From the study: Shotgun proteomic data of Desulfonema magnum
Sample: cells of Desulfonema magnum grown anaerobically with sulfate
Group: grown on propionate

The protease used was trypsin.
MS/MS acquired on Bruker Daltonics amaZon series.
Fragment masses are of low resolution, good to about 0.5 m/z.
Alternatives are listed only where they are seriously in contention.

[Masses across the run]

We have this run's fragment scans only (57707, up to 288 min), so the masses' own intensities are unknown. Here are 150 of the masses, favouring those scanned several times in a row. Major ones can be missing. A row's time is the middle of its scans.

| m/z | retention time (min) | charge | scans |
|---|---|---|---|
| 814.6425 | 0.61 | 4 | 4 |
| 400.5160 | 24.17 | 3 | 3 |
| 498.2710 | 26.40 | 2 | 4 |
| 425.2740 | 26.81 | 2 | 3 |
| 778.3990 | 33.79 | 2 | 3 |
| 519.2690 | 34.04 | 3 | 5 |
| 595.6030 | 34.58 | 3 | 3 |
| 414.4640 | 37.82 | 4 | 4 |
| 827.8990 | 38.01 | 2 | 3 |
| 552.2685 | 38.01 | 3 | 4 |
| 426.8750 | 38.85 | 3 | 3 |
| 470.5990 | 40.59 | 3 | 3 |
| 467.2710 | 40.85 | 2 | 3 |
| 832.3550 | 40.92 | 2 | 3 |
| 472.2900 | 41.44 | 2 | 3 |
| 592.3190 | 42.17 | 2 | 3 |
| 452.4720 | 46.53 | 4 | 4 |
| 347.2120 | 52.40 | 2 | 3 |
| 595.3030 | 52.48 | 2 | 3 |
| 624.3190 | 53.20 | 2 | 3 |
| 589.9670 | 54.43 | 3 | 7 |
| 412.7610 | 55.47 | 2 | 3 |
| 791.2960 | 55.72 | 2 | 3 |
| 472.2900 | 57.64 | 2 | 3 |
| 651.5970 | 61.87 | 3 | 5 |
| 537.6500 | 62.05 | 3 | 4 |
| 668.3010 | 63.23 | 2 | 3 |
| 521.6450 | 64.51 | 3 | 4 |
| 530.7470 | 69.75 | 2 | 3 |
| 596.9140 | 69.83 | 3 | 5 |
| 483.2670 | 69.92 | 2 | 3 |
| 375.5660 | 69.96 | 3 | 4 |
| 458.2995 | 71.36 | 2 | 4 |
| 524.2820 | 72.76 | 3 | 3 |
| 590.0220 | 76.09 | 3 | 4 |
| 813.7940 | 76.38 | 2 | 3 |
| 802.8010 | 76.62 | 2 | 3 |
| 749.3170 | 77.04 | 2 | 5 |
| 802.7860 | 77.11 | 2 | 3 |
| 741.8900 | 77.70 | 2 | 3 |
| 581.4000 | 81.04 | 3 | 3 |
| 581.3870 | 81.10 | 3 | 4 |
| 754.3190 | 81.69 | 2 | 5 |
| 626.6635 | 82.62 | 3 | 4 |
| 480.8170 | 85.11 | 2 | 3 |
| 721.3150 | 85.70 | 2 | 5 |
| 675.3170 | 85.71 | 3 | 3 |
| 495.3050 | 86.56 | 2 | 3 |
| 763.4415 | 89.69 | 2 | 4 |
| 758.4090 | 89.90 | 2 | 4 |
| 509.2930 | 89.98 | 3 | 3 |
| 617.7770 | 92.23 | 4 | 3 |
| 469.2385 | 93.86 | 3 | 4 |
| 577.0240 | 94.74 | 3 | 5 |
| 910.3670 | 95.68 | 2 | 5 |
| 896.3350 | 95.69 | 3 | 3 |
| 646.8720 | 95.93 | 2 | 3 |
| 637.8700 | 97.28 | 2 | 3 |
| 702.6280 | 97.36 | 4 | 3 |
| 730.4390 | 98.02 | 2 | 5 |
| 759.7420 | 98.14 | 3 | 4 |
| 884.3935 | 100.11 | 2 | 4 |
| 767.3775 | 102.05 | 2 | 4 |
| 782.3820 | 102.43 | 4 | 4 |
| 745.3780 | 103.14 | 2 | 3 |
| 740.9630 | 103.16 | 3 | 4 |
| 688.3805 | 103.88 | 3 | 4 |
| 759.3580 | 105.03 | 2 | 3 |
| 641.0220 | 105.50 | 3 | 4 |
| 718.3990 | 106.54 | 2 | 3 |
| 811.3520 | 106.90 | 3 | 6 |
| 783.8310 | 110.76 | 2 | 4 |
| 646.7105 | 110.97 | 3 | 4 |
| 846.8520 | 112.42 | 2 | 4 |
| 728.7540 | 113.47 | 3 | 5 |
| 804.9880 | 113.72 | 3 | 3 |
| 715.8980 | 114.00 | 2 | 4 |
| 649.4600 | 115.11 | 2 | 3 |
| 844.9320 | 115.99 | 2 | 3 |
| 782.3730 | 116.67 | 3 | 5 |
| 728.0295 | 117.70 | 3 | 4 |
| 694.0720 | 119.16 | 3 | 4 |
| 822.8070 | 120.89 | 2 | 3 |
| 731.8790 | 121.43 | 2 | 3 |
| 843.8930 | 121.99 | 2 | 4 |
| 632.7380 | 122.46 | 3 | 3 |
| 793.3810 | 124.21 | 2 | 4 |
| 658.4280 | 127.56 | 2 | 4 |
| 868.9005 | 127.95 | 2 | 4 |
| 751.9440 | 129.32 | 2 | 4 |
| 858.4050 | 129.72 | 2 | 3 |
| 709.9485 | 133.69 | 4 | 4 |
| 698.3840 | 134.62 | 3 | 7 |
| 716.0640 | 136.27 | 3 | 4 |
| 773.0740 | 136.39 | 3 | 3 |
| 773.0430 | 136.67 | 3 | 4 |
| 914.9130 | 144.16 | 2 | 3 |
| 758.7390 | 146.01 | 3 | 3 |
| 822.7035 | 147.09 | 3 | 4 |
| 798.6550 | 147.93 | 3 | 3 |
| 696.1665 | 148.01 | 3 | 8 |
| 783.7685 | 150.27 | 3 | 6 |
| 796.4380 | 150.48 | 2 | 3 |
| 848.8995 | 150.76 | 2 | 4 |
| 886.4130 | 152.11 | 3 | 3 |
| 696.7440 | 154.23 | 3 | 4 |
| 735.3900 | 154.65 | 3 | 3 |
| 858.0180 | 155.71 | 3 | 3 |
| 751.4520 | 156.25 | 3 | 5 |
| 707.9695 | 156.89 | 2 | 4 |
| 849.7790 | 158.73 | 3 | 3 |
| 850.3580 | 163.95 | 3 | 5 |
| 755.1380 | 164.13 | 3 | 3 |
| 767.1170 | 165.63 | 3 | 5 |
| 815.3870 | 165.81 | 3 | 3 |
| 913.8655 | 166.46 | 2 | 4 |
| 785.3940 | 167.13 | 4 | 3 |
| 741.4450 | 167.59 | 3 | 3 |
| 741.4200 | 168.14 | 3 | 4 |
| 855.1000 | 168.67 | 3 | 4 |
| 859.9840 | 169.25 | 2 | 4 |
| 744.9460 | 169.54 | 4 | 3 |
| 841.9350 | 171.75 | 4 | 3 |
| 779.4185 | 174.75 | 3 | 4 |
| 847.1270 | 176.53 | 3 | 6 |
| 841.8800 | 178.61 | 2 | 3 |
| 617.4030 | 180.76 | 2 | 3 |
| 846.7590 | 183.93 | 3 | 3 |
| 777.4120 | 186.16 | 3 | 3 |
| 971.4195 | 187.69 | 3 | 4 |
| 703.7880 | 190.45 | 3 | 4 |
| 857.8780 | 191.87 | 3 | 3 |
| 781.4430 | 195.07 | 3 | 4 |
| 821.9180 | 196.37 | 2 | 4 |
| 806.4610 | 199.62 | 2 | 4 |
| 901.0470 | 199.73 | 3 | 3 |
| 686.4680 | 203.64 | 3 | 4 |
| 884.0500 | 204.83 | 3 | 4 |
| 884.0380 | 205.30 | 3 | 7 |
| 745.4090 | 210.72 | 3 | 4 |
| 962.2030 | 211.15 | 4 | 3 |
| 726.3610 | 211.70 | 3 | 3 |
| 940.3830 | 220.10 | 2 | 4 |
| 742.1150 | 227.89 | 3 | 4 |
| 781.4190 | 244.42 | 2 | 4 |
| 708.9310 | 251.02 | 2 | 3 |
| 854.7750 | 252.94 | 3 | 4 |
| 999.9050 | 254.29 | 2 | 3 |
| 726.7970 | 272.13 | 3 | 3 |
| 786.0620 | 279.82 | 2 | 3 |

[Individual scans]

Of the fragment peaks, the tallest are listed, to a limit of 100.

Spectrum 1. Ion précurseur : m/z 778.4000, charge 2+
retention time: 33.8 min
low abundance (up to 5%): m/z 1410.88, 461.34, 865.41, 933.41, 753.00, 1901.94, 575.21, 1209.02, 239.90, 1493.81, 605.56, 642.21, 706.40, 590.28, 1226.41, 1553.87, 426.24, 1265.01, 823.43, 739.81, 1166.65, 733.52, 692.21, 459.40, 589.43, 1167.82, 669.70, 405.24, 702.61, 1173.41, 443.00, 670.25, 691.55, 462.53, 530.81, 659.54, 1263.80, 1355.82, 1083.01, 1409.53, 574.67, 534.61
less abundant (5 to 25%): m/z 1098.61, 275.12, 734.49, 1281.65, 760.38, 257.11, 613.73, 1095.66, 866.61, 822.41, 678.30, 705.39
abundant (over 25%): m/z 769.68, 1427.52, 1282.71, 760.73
Peptide: VTEKFEMTEADKK (almost certain)
Marked peaks:
* 257.11 = y_2-H2O
* 275.12 = y_2
* 461.34 = y_4
* 590.28 = y_5
* 613.73 = y_10++
* 678.30 = y_11++
* 691.55 = y_6
* 734.49 = b_6
* 769.68 = precursor-H2O++
* 822.41 = y_7
* 823.43 = y_7 isotope
* 865.41 = b_7
* 933.41 = y_8-H2O
* 1095.66 = b_9
* 1098.61 = y_9
* 1166.65 = b_10
* 1167.82 = b_10 isotope
* 1263.80 = b_11-H2O
* 1281.65 = b_11
* 1355.82 = y_11
* 1409.53 = b_12

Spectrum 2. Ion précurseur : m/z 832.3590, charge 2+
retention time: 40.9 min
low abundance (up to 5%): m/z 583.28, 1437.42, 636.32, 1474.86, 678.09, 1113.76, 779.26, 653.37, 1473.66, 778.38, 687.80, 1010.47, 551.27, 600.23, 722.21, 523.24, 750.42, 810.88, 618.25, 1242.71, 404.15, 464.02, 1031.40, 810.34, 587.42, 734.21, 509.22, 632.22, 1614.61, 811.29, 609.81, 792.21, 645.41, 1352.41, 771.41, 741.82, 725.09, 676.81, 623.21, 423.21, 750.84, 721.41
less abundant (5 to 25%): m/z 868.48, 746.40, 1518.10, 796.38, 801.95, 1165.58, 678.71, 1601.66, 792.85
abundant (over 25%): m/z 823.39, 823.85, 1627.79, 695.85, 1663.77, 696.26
Peptide: ATTPQHC[Carbamidomethyl]PGYEQFK (almost certain)
Marked peaks:
* 551.27 = y_4
* 583.28 = y_9++
* 618.25 = b_6-H2O
* 636.32 = b_6
* 695.85 = y_11++
* 746.40 = y_12++
* 771.41 = y_6
* 778.38 = b_7-H2O
* 796.38 = b_7
* 823.39 = precursor-H2O++
* 868.48 = y_7
* 1010.47 = y_8-H2O
* 1165.58 = y_9
* 1242.71 = b_11
* 1473.66 = y_12-H2O

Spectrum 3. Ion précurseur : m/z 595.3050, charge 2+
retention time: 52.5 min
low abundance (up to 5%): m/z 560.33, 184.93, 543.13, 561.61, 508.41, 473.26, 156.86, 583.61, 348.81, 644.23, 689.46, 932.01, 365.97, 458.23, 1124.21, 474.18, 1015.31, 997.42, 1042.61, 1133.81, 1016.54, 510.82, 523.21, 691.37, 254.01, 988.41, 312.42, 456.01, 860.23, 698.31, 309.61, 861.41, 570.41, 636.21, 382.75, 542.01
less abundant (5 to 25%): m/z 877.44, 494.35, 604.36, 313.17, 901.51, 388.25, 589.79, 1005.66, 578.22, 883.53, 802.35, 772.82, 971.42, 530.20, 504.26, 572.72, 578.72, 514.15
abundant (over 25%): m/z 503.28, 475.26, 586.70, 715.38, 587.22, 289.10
Peptide: AIQC[Carbamidomethyl]LESVNR (almost certain)
Marked peaks:
* 289.10 = y_2
* 313.17 = b_3
* 388.25 = y_3
* 458.23 = y_4-NH3
* 473.26 = b_4
* 475.26 = y_4
* 494.35 = y_8-H2O++
* 503.28 = y_8++
* 586.70 = precursor-H2O++
* 604.36 = y_5
* 698.31 = b_6-NH3
* 715.38 = b_6
* 802.35 = b_7
* 877.44 = y_7
* 883.53 = b_8-H2O
* 901.51 = b_8
* 988.41 = y_8-NH3
* 997.42 = b_9-H2O
* 1005.66 = y_8

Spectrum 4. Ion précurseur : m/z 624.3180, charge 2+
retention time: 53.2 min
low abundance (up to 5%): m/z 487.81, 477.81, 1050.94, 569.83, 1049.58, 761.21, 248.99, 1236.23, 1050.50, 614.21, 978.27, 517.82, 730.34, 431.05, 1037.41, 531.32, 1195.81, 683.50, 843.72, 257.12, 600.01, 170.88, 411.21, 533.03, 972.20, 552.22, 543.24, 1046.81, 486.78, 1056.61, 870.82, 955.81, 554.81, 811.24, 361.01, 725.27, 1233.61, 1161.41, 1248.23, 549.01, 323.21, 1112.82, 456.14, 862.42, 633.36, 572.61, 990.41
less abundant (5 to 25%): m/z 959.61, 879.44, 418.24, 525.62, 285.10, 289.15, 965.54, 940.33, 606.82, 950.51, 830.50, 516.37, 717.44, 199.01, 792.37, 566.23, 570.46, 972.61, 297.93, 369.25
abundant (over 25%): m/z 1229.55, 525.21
Peptide: VVVASC[Carbamidomethyl]TLENR (almost certain)
Marked peaks:
* 289.15 = y_2
* 369.25 = b_4
* 418.24 = y_3
* 525.21 = y_9++
* 531.32 = y_4
* 717.44 = b_7
* 792.37 = y_6
* 830.50 = b_8
* 879.44 = y_7
* 950.51 = y_8
* 959.61 = b_9
* 1049.58 = y_9

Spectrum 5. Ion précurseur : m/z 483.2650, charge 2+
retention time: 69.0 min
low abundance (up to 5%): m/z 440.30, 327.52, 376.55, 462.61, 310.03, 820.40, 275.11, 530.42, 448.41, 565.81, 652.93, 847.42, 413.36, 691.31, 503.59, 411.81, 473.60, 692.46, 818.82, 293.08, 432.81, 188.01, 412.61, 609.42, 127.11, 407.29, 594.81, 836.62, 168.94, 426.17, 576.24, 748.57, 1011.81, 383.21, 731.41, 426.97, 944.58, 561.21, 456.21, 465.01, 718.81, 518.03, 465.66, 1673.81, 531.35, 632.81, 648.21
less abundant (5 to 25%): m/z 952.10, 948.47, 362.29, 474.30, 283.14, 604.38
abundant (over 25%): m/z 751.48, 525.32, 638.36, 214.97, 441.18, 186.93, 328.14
Peptide: DVLIYSGAK (almost certain)
Marked peaks:
* 186.93 = a_2
* 214.97 = b_2
* 275.11 = y_3
* 310.03 = b_3-H2O
* 328.14 = b_3
* 362.29 = y_4
* 376.55 = y_7++
* 413.36 = a_4
* 441.18 = b_4
* 474.30 = precursor-H2O++
* 525.32 = y_5
* 604.38 = b_5
* 638.36 = y_6
* 691.31 = b_6
* 751.48 = y_7

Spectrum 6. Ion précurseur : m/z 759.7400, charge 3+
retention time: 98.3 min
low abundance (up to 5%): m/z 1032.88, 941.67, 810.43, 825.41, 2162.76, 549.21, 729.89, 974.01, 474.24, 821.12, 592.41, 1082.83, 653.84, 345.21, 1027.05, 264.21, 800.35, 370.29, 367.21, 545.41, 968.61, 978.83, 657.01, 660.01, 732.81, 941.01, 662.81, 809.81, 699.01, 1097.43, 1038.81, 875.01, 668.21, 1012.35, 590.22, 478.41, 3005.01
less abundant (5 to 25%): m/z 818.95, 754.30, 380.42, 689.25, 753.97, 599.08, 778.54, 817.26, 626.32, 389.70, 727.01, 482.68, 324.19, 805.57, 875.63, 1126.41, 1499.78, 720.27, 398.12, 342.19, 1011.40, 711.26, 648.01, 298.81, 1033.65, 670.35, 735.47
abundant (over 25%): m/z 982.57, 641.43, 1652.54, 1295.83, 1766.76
Peptide: VLNAIDPDKDVDGFHPVNVGR (almost certain)
Marked peaks:
* 370.29 = a_4
* 380.42 = b_4-H2O
* 389.70 = y_7++
* 398.12 = b_4
* 549.21 = y_10++
* 599.08 = y_11++
* 626.32 = b_6
* 641.43 = y_6
* 689.25 = y_19+++
* 720.27 = y_13++
* 727.01 = y_20+++
* 753.97 = precursor-H2O+++
* 778.54 = y_7
* 817.26 = y_15-H2O++
* 818.95 = b_15++
* 875.01 = y_16-H2O++
* 974.01 = b_18++
* 982.57 = y_9
* 1032.88 = y_19++
* 1097.43 = y_10
* 1295.83 = b_12
* 1499.78 = b_14
* 1766.76 = y_16

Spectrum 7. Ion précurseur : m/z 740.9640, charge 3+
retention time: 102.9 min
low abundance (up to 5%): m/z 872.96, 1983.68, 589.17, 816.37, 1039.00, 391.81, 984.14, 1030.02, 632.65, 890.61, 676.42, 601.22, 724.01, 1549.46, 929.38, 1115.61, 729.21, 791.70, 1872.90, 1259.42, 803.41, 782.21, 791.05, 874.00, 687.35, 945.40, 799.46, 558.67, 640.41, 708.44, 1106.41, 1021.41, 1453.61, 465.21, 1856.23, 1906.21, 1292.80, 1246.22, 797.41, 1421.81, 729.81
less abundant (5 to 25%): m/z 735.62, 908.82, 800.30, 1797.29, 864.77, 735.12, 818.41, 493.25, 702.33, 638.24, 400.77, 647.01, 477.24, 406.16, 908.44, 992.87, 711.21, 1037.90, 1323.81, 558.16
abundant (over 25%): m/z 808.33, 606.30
Peptide: AYNQEPDQC[Carbamidomethyl]WEC[Carbamidomethyl]FSC[Carbamidomethyl]VK (almost certain)
Marked peaks:
* 400.77 = y_6++
* 406.16 = y_3
* 477.24 = b_4
* 493.25 = y_4
* 558.16 = y_8++
* 589.17 = b_5-NH3
* 606.30 = b_5
* 638.24 = y_9++
* 640.41 = y_5
* 647.01 = b_10++
* 702.33 = y_10++ or b_11-H2O++
* 711.21 = b_11++
* 735.12 = precursor-H2O+++
* 799.46 = y_12-H2O++
* 800.30 = y_6 or b_7-H2O
* 808.33 = y_12++
* 818.41 = b_7
* 864.77 = b_13++
* 872.96 = y_13++
* 908.82 = b_14++
* 929.38 = y_7
* 1037.90 = b_16++
* 1106.41 = b_9
* 1115.61 = y_8

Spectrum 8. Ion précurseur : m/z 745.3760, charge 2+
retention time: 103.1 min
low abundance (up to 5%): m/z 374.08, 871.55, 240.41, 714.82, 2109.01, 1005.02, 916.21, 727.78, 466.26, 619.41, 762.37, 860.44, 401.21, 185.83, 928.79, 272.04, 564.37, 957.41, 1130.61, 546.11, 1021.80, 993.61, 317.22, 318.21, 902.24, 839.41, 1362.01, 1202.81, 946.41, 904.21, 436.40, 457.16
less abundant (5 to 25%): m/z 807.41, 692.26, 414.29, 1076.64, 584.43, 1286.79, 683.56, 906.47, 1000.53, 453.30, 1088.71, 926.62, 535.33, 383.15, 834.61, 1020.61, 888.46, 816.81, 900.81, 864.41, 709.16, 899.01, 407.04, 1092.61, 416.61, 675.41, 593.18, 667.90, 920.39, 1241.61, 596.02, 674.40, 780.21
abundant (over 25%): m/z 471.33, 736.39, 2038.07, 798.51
Peptide: VGDEYQDVIGPLGK (almost certain)
Marked peaks:
* 317.22 = y_3
* 383.15 = b_4-H2O
* 401.21 = b_4
* 414.29 = y_4
* 453.30 = y_5-H2O
* 471.33 = y_5
* 564.37 = b_5
* 584.43 = y_6
* 674.40 = b_6-H2O
* 675.41 = b_6-NH3
* 683.56 = y_7
* 692.26 = b_6
* 736.39 = precursor-H2O++
* 798.51 = y_8
* 807.41 = b_7
* 888.46 = b_8-H2O
* 906.47 = b_8
* 926.62 = y_9
* 1076.64 = b_10
* 1286.79 = b_12

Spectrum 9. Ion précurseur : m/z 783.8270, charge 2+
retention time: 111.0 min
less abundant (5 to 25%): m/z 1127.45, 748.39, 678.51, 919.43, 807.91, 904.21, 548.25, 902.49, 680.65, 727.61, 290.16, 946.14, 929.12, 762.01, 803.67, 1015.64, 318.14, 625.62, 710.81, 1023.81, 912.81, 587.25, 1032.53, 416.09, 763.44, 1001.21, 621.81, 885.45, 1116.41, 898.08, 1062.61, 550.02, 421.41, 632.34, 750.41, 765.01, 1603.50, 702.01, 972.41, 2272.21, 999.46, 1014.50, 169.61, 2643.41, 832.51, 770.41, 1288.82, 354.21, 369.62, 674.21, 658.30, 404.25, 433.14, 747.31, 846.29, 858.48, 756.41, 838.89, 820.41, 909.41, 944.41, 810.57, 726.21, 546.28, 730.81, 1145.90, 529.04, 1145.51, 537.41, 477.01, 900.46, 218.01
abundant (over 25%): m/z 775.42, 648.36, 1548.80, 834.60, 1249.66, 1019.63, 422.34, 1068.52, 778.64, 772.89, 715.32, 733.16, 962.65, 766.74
Peptide: WMDDGQSVLLC[Carbamidomethyl]DK (almost certain)
Marked peaks:
* 290.16 = a_2
* 318.14 = b_2
* 404.25 = y_3-H2O
* 422.34 = y_3
* 433.14 = b_3
* 548.25 = b_4
* 587.25 = b_5-H2O
* 625.62 = y_11++
* 648.36 = y_5
* 715.32 = b_6-H2O
* 747.31 = y_6
* 820.41 = b_7
* 834.60 = y_7
* 902.49 = b_8-NH3
* 919.43 = b_8
* 962.65 = y_8
* 1014.50 = b_9-H2O
* 1019.63 = y_9
* 1032.53 = b_9
* 1145.51 = b_10
* 1249.66 = y_11

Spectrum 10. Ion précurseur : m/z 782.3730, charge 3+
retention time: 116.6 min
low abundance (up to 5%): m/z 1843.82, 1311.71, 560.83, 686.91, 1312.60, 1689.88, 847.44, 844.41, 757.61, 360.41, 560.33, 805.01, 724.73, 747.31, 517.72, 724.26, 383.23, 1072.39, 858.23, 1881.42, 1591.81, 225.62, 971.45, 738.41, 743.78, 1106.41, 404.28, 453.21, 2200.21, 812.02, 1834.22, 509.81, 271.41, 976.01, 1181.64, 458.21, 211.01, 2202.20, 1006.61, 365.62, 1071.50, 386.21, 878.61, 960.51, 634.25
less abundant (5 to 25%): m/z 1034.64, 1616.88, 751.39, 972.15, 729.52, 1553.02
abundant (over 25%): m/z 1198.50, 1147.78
Peptide: ILREPDFYLPQEDPDIEAGK (almost certain)
Marked peaks:
* 686.91 = b_11++
* 729.52 = y_7
* 751.39 = b_12++
* 844.41 = y_8
* 1034.64 = b_8
* 1147.78 = b_9
* 1198.50 = y_11
* 1311.71 = y_12
* 1312.60 = y_12 isotope
* 1616.88 = b_13

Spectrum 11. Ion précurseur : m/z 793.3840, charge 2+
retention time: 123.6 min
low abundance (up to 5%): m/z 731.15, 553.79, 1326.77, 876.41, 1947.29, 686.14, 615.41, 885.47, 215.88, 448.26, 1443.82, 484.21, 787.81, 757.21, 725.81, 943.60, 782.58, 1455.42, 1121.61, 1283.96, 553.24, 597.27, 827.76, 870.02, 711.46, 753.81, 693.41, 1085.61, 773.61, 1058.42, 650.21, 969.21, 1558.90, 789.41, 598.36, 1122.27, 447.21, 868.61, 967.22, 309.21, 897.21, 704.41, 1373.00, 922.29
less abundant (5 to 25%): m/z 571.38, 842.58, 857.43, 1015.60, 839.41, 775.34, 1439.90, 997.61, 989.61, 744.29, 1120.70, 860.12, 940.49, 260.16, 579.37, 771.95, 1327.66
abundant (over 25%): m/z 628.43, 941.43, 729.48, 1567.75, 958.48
Peptide: NTSYMFITGPDVIK (almost certain)
Marked peaks:
* 260.16 = y_2
* 448.26 = b_4-H2O
* 571.38 = y_5
* 579.37 = b_5-H2O
* 597.27 = b_5
* 628.43 = y_6
* 686.14 = y_12++
* 711.46 = y_7-H2O
* 729.48 = y_7
* 744.29 = b_6
* 839.41 = b_7-H2O
* 842.58 = y_8
* 857.43 = b_7
* 940.49 = b_8-H2O
* 941.43 = b_8-NH3
* 958.48 = b_8
* 989.61 = y_9
* 997.61 = b_9-H2O
* 1015.60 = b_9
* 1120.70 = y_10
* 1121.61 = y_10 isotope
* 1326.77 = b_12
* 1439.90 = b_13

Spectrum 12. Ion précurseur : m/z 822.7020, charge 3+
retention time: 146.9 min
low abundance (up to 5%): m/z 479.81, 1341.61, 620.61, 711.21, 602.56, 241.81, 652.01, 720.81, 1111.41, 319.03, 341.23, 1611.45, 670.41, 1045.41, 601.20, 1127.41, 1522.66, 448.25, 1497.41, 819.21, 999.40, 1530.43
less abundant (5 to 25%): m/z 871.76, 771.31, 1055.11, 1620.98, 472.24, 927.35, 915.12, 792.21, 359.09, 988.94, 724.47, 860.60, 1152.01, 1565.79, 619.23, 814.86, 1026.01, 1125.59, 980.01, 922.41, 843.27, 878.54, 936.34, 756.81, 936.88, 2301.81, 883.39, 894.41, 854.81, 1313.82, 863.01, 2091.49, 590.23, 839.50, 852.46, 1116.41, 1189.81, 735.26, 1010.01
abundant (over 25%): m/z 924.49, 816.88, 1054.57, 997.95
Peptide: DGWLFYTDEVDKASDEFETAK (almost certain)
Marked peaks:
* 319.03 = y_3
* 341.23 = b_3-H2O
* 359.09 = b_3
* 448.25 = y_4
* 472.24 = b_4
* 601.20 = b_5-H2O
* 619.23 = b_5
* 670.41 = y_12++
* 724.47 = y_6
* 771.31 = b_13++
* 792.21 = y_14++
* 814.86 = b_14++
* 816.88 = precursor-H2O+++
* 839.50 = y_7
* 863.01 = b_15-H2O++
* 871.76 = b_15++
* 883.39 = b_7
* 924.49 = y_16++
* 927.35 = b_16-H2O++
* 936.34 = b_16++
* 988.94 = y_17-H2O++
* 997.95 = y_17++
* 1010.01 = b_17++
* 1045.41 = y_18-H2O++
* 1054.57 = y_18++
* 1125.59 = y_10
* 1127.41 = b_9
* 1341.61 = b_11
* 1522.66 = b_13-H2O
* 1565.79 = y_14-H2O

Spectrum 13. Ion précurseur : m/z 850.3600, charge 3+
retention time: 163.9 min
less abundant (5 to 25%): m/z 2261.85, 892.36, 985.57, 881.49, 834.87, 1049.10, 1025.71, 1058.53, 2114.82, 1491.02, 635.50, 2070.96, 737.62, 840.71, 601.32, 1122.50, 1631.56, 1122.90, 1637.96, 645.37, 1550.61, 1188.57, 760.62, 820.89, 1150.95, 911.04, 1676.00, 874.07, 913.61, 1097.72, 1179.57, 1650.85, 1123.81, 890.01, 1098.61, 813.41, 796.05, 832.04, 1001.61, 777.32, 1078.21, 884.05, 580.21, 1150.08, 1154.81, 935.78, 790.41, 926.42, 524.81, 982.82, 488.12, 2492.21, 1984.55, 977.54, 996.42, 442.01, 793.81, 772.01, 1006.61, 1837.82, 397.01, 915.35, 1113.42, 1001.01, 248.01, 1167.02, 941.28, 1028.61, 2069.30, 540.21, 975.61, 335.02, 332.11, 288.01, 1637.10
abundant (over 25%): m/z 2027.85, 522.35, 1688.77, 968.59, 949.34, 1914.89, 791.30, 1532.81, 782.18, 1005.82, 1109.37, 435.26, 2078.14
Peptide: TDDFTPHPDSFSYASDMLSFIR (almost certain)
Marked peaks:
* 288.01 = y_2
* 332.11 = b_3
* 435.26 = y_3
* 522.35 = y_4
* 580.21 = b_5
* 635.50 = y_5
* 645.37 = y_11++
* 782.18 = b_14-H2O++
* 791.30 = b_14++
* 834.87 = b_15++
* 881.49 = y_7
* 892.36 = b_16++
* 949.34 = b_17-H2O++ or b_17-NH3++
* 968.59 = y_8
* 985.57 = y_17++
* 1005.82 = b_18-H2O++
* 1049.10 = b_19-H2O++
* 1109.37 = y_19++
* 1113.42 = b_10
* 1122.50 = b_20-H2O++
* 1167.02 = y_20++
* 1914.89 = b_17
* 2027.85 = b_18
* 2070.96 = y_18
* 2114.82 = b_19
* 2261.85 = b_20

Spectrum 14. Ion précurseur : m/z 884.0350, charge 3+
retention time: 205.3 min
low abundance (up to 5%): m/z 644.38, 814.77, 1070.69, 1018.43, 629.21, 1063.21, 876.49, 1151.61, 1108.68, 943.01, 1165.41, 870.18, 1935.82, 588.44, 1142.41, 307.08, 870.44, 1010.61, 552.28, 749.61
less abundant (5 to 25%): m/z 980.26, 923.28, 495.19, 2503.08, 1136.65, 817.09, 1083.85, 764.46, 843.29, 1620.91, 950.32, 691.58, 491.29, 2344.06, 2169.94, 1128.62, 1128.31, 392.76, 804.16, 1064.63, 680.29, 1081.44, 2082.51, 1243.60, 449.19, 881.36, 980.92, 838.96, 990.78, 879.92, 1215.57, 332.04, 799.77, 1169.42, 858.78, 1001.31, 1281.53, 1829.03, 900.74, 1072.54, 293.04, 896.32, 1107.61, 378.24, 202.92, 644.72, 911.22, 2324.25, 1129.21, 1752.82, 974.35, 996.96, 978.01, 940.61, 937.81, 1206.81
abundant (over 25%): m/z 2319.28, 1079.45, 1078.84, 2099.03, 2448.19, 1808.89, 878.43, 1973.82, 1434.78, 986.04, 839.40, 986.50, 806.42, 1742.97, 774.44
Peptide: SDEYGQYMELFNHMVDSILAC[Carbamidomethyl]K (almost certain)
Marked peaks:
* 307.08 = y_2
* 332.04 = b_3
* 378.24 = y_3
* 491.29 = y_4
* 495.19 = b_4
* 552.28 = b_5
* 644.38 = y_11++
* 680.29 = b_6
* 691.58 = y_6
* 774.44 = y_13++
* 806.42 = y_7
* 817.09 = y_20+++
* 839.40 = y_14++
* 843.29 = b_7
* 878.43 = precursor-H2O+++
* 923.28 = b_15++
* 974.35 = b_8
* 980.26 = b_16++
* 986.04 = y_16++
* 1078.84 = y_18++
* 1128.31 = b_19-H2O++
* 1215.57 = y_20-H2O++
* 1243.60 = b_21-H2O++
* 1434.78 = y_12
* 2099.03 = y_17
* 2319.28 = y_19
* 2344.06 = b_20
* 2448.19 = y_20

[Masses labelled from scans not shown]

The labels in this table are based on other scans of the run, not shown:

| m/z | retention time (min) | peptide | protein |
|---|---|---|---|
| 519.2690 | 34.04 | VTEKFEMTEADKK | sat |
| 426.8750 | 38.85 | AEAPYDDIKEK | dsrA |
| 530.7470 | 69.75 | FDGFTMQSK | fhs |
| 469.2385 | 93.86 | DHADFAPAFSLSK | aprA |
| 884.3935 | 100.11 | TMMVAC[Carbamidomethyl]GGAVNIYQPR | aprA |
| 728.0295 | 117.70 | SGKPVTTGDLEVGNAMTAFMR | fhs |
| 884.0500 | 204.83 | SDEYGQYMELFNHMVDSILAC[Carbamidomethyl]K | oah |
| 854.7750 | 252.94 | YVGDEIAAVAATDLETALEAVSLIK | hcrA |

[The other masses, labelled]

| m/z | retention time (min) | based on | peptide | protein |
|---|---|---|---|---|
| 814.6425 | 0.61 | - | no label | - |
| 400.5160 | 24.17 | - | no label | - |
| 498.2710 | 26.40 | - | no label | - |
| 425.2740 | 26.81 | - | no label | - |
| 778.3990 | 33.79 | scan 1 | VTEKFEMTEADKK | sat |
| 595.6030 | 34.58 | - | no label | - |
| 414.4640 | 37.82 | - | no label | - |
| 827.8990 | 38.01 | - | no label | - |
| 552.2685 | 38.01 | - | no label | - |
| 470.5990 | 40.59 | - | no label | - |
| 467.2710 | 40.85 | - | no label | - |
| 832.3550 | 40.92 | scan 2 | ATTPQHC[Carbamidomethyl]PGYEQFK | Phosphohydrolase (A0A975BWB5) |
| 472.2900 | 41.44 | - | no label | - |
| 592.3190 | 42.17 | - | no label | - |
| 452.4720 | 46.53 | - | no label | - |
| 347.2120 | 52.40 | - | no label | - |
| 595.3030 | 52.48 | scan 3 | AIQC[Carbamidomethyl]LESVNR | qmoB |
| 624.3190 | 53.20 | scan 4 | VVVASC[Carbamidomethyl]TLENR | 4Fe-4S dicluster domain-containing protein (A0A975GP77) |
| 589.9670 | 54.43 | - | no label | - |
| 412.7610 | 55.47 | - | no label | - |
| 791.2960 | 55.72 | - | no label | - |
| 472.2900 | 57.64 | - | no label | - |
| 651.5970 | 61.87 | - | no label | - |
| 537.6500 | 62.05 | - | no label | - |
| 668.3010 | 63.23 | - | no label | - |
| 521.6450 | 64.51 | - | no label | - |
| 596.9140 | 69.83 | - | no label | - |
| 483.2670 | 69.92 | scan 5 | DVLIYSGAK | fhs |
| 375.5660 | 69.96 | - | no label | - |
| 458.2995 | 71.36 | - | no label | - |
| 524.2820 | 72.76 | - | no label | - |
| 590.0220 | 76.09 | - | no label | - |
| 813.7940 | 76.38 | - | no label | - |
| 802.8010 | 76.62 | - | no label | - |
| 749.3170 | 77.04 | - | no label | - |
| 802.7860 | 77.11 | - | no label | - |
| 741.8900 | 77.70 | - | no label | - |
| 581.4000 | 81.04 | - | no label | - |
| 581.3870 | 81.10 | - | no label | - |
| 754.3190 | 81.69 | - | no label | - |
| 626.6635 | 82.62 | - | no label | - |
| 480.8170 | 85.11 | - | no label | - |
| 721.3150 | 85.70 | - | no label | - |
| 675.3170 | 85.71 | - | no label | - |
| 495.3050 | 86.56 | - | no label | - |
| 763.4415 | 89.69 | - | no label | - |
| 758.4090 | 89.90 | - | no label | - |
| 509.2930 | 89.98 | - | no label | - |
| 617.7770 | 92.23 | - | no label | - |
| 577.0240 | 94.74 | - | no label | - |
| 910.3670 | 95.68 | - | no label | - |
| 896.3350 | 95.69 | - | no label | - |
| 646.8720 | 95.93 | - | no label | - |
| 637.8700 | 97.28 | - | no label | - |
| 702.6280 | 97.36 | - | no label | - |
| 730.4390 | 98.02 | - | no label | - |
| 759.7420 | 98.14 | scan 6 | VLNAIDPDKDVDGFHPVNVGR | folD |
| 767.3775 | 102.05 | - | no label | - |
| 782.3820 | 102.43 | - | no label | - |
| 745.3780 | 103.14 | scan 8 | VGDEYQDVIGPLGK | Oxidoreductase domain-containing protein (A0A975BTD4) |
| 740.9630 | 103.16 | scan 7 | AYNQEPDQC[Carbamidomethyl]WEC[Carbamidomethyl]FSC[Carbamidomethyl]VK | aprB |
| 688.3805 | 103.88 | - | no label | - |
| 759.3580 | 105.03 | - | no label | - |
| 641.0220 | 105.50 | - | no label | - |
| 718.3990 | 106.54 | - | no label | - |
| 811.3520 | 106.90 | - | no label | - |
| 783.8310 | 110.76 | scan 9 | WMDDGQSVLLC[Carbamidomethyl]DK | aprA |
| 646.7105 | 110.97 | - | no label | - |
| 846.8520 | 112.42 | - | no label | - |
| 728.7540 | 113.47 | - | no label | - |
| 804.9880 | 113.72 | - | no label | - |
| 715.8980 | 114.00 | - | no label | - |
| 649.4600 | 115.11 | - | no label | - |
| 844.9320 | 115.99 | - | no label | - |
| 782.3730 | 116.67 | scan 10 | ILREPDFYLPQEDPDIEAGK | cdhC |
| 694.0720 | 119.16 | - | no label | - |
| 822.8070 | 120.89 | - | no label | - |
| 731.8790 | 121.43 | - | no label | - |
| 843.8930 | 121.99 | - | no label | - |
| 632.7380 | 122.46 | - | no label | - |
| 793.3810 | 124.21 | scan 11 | NTSYMFITGPDVIK | pccB |
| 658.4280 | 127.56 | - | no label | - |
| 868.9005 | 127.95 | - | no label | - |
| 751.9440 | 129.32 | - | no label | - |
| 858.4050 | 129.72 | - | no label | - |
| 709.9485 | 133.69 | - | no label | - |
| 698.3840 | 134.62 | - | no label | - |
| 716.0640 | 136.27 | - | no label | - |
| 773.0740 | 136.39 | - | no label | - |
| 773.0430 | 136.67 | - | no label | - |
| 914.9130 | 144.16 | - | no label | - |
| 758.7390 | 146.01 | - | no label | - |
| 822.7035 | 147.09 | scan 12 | DGWLFYTDEVDKASDEFETAK | AMP-binding enzyme (A0A975BRD5) |
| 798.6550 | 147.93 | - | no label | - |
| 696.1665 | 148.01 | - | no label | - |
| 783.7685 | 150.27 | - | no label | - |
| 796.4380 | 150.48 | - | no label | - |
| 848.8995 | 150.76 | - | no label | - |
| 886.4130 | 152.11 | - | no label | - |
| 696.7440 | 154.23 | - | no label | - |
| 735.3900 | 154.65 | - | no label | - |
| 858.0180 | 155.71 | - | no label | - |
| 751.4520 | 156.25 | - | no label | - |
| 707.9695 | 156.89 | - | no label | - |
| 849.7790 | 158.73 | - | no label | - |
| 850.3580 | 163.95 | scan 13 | TDDFTPHPDSFSYASDMLSFIR | metF |
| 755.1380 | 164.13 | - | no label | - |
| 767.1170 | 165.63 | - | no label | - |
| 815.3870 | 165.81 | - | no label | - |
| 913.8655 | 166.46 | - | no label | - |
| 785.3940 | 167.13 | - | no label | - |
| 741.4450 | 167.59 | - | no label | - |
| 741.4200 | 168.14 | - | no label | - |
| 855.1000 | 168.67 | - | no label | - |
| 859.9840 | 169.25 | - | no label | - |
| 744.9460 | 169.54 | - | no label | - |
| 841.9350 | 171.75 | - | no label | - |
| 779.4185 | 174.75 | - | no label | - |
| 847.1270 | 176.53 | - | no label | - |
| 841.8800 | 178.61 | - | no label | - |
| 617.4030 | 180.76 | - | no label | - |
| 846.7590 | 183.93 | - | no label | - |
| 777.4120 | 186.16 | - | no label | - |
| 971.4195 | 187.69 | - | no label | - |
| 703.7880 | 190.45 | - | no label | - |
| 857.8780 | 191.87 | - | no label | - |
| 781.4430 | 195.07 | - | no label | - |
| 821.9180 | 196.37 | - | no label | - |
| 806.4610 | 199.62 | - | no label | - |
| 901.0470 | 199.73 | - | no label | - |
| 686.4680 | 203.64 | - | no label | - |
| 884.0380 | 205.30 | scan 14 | SDEYGQYMELFNHMVDSILAC[Carbamidomethyl]K | oah |
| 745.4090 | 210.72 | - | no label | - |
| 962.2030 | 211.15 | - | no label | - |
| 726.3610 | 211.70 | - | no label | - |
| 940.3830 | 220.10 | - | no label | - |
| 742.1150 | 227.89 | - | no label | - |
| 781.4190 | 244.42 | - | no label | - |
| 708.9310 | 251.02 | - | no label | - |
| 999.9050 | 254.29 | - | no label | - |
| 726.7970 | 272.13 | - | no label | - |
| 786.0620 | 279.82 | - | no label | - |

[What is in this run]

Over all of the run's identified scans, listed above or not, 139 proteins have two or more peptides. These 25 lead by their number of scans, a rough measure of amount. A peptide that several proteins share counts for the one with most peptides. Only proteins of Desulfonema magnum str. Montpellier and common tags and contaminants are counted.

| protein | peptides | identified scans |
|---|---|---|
| Adenylylsulfate reductase, subunit alpha (aprA, A0A975BU68) | 27 | 171 |
| Adenylate kinase (adk, A0A975BKU8) | 7 | 107 |
| Formate-tetrahydrofolate ligase (fhs, A0A975BTN9) | 19 | 53 |
| sulfate adenylyltransferase (sat, A0A975BU56) | 18 | 48 |
| Adenylylsulfate reductase, subunit beta (aprB, A0A975BTT8) | 8 | 40 |
| Sulfite reductase, dissimilatory-type, subunit alpha (dsrA, A0A975GRQ8) | 13 | 38 |
| Sulfite reductase, dissimilatory-type, subunit beta (dsrB, A0A975GSN7) | 13 | 33 |
| ATP synthase subunit alpha (atpA, A0A975BXY0) | 18 | 32 |
| Quinone interacting membrane bound oxidoreductase, subunit B (qmoB, A0A975BTP3) | 20 | 31 |
| ATP synthase subunit beta (atpD, A0A975BXK7) | 15 | 27 |
| Pyruvate carboxylase subunit B, PycB-like (dnm_059070, A0A975GQF6) | 15 | 25 |
| Bifunctional protein FolD (folD, A0A975GM66) | 11 | 25 |
| Propionate-CoA ligase (prpE2, A0A975BU89) | 16 | 23 |
| Oxidoreductase domain-containing protein (dnm_073740, A0A975BTD4) | 9 | 22 |
| Chaperonin GroEL (groL, A0A975BVW0) | 16 | 21 |
| 4Fe-4S dicluster domain-containing protein (dnm_036620, A0A975GP77) | 14 | 21 |
| Acetate--CoA ligase (acsA1, A0A975BJM0) | 12 | 19 |
| Carbon monoxide dehydrogenase (cdhA1, A0A975BHE3) | 9 | 19 |
| CO-methylating acetyl-CoA synthase (cdhC, A0A975BGZ4) | 10 | 17 |
| Elongation factor Tu (tuf, A0A975BGK9) | 8 | 17 |
| 6-oxocyclohex-1-ene-1-carbonyl-CoA hydratase (oah, A0A975BRH0) | 7 | 17 |
| Pterin-binding domain-containing protein (dnm_013350, A0A975BHW6) | 8 | 16 |
| Propionyl-CoA carboxylase beta chain (pccB, A0A975BR10) | 9 | 14 |
| Glutamate synthase (NADPH), homotetrameric (dnm_073720, A0A975BU42) | 9 | 14 |
| Bacterial repeat domain-containing protein (dnm_093440, A0A975BXQ6) | 8 | 14 |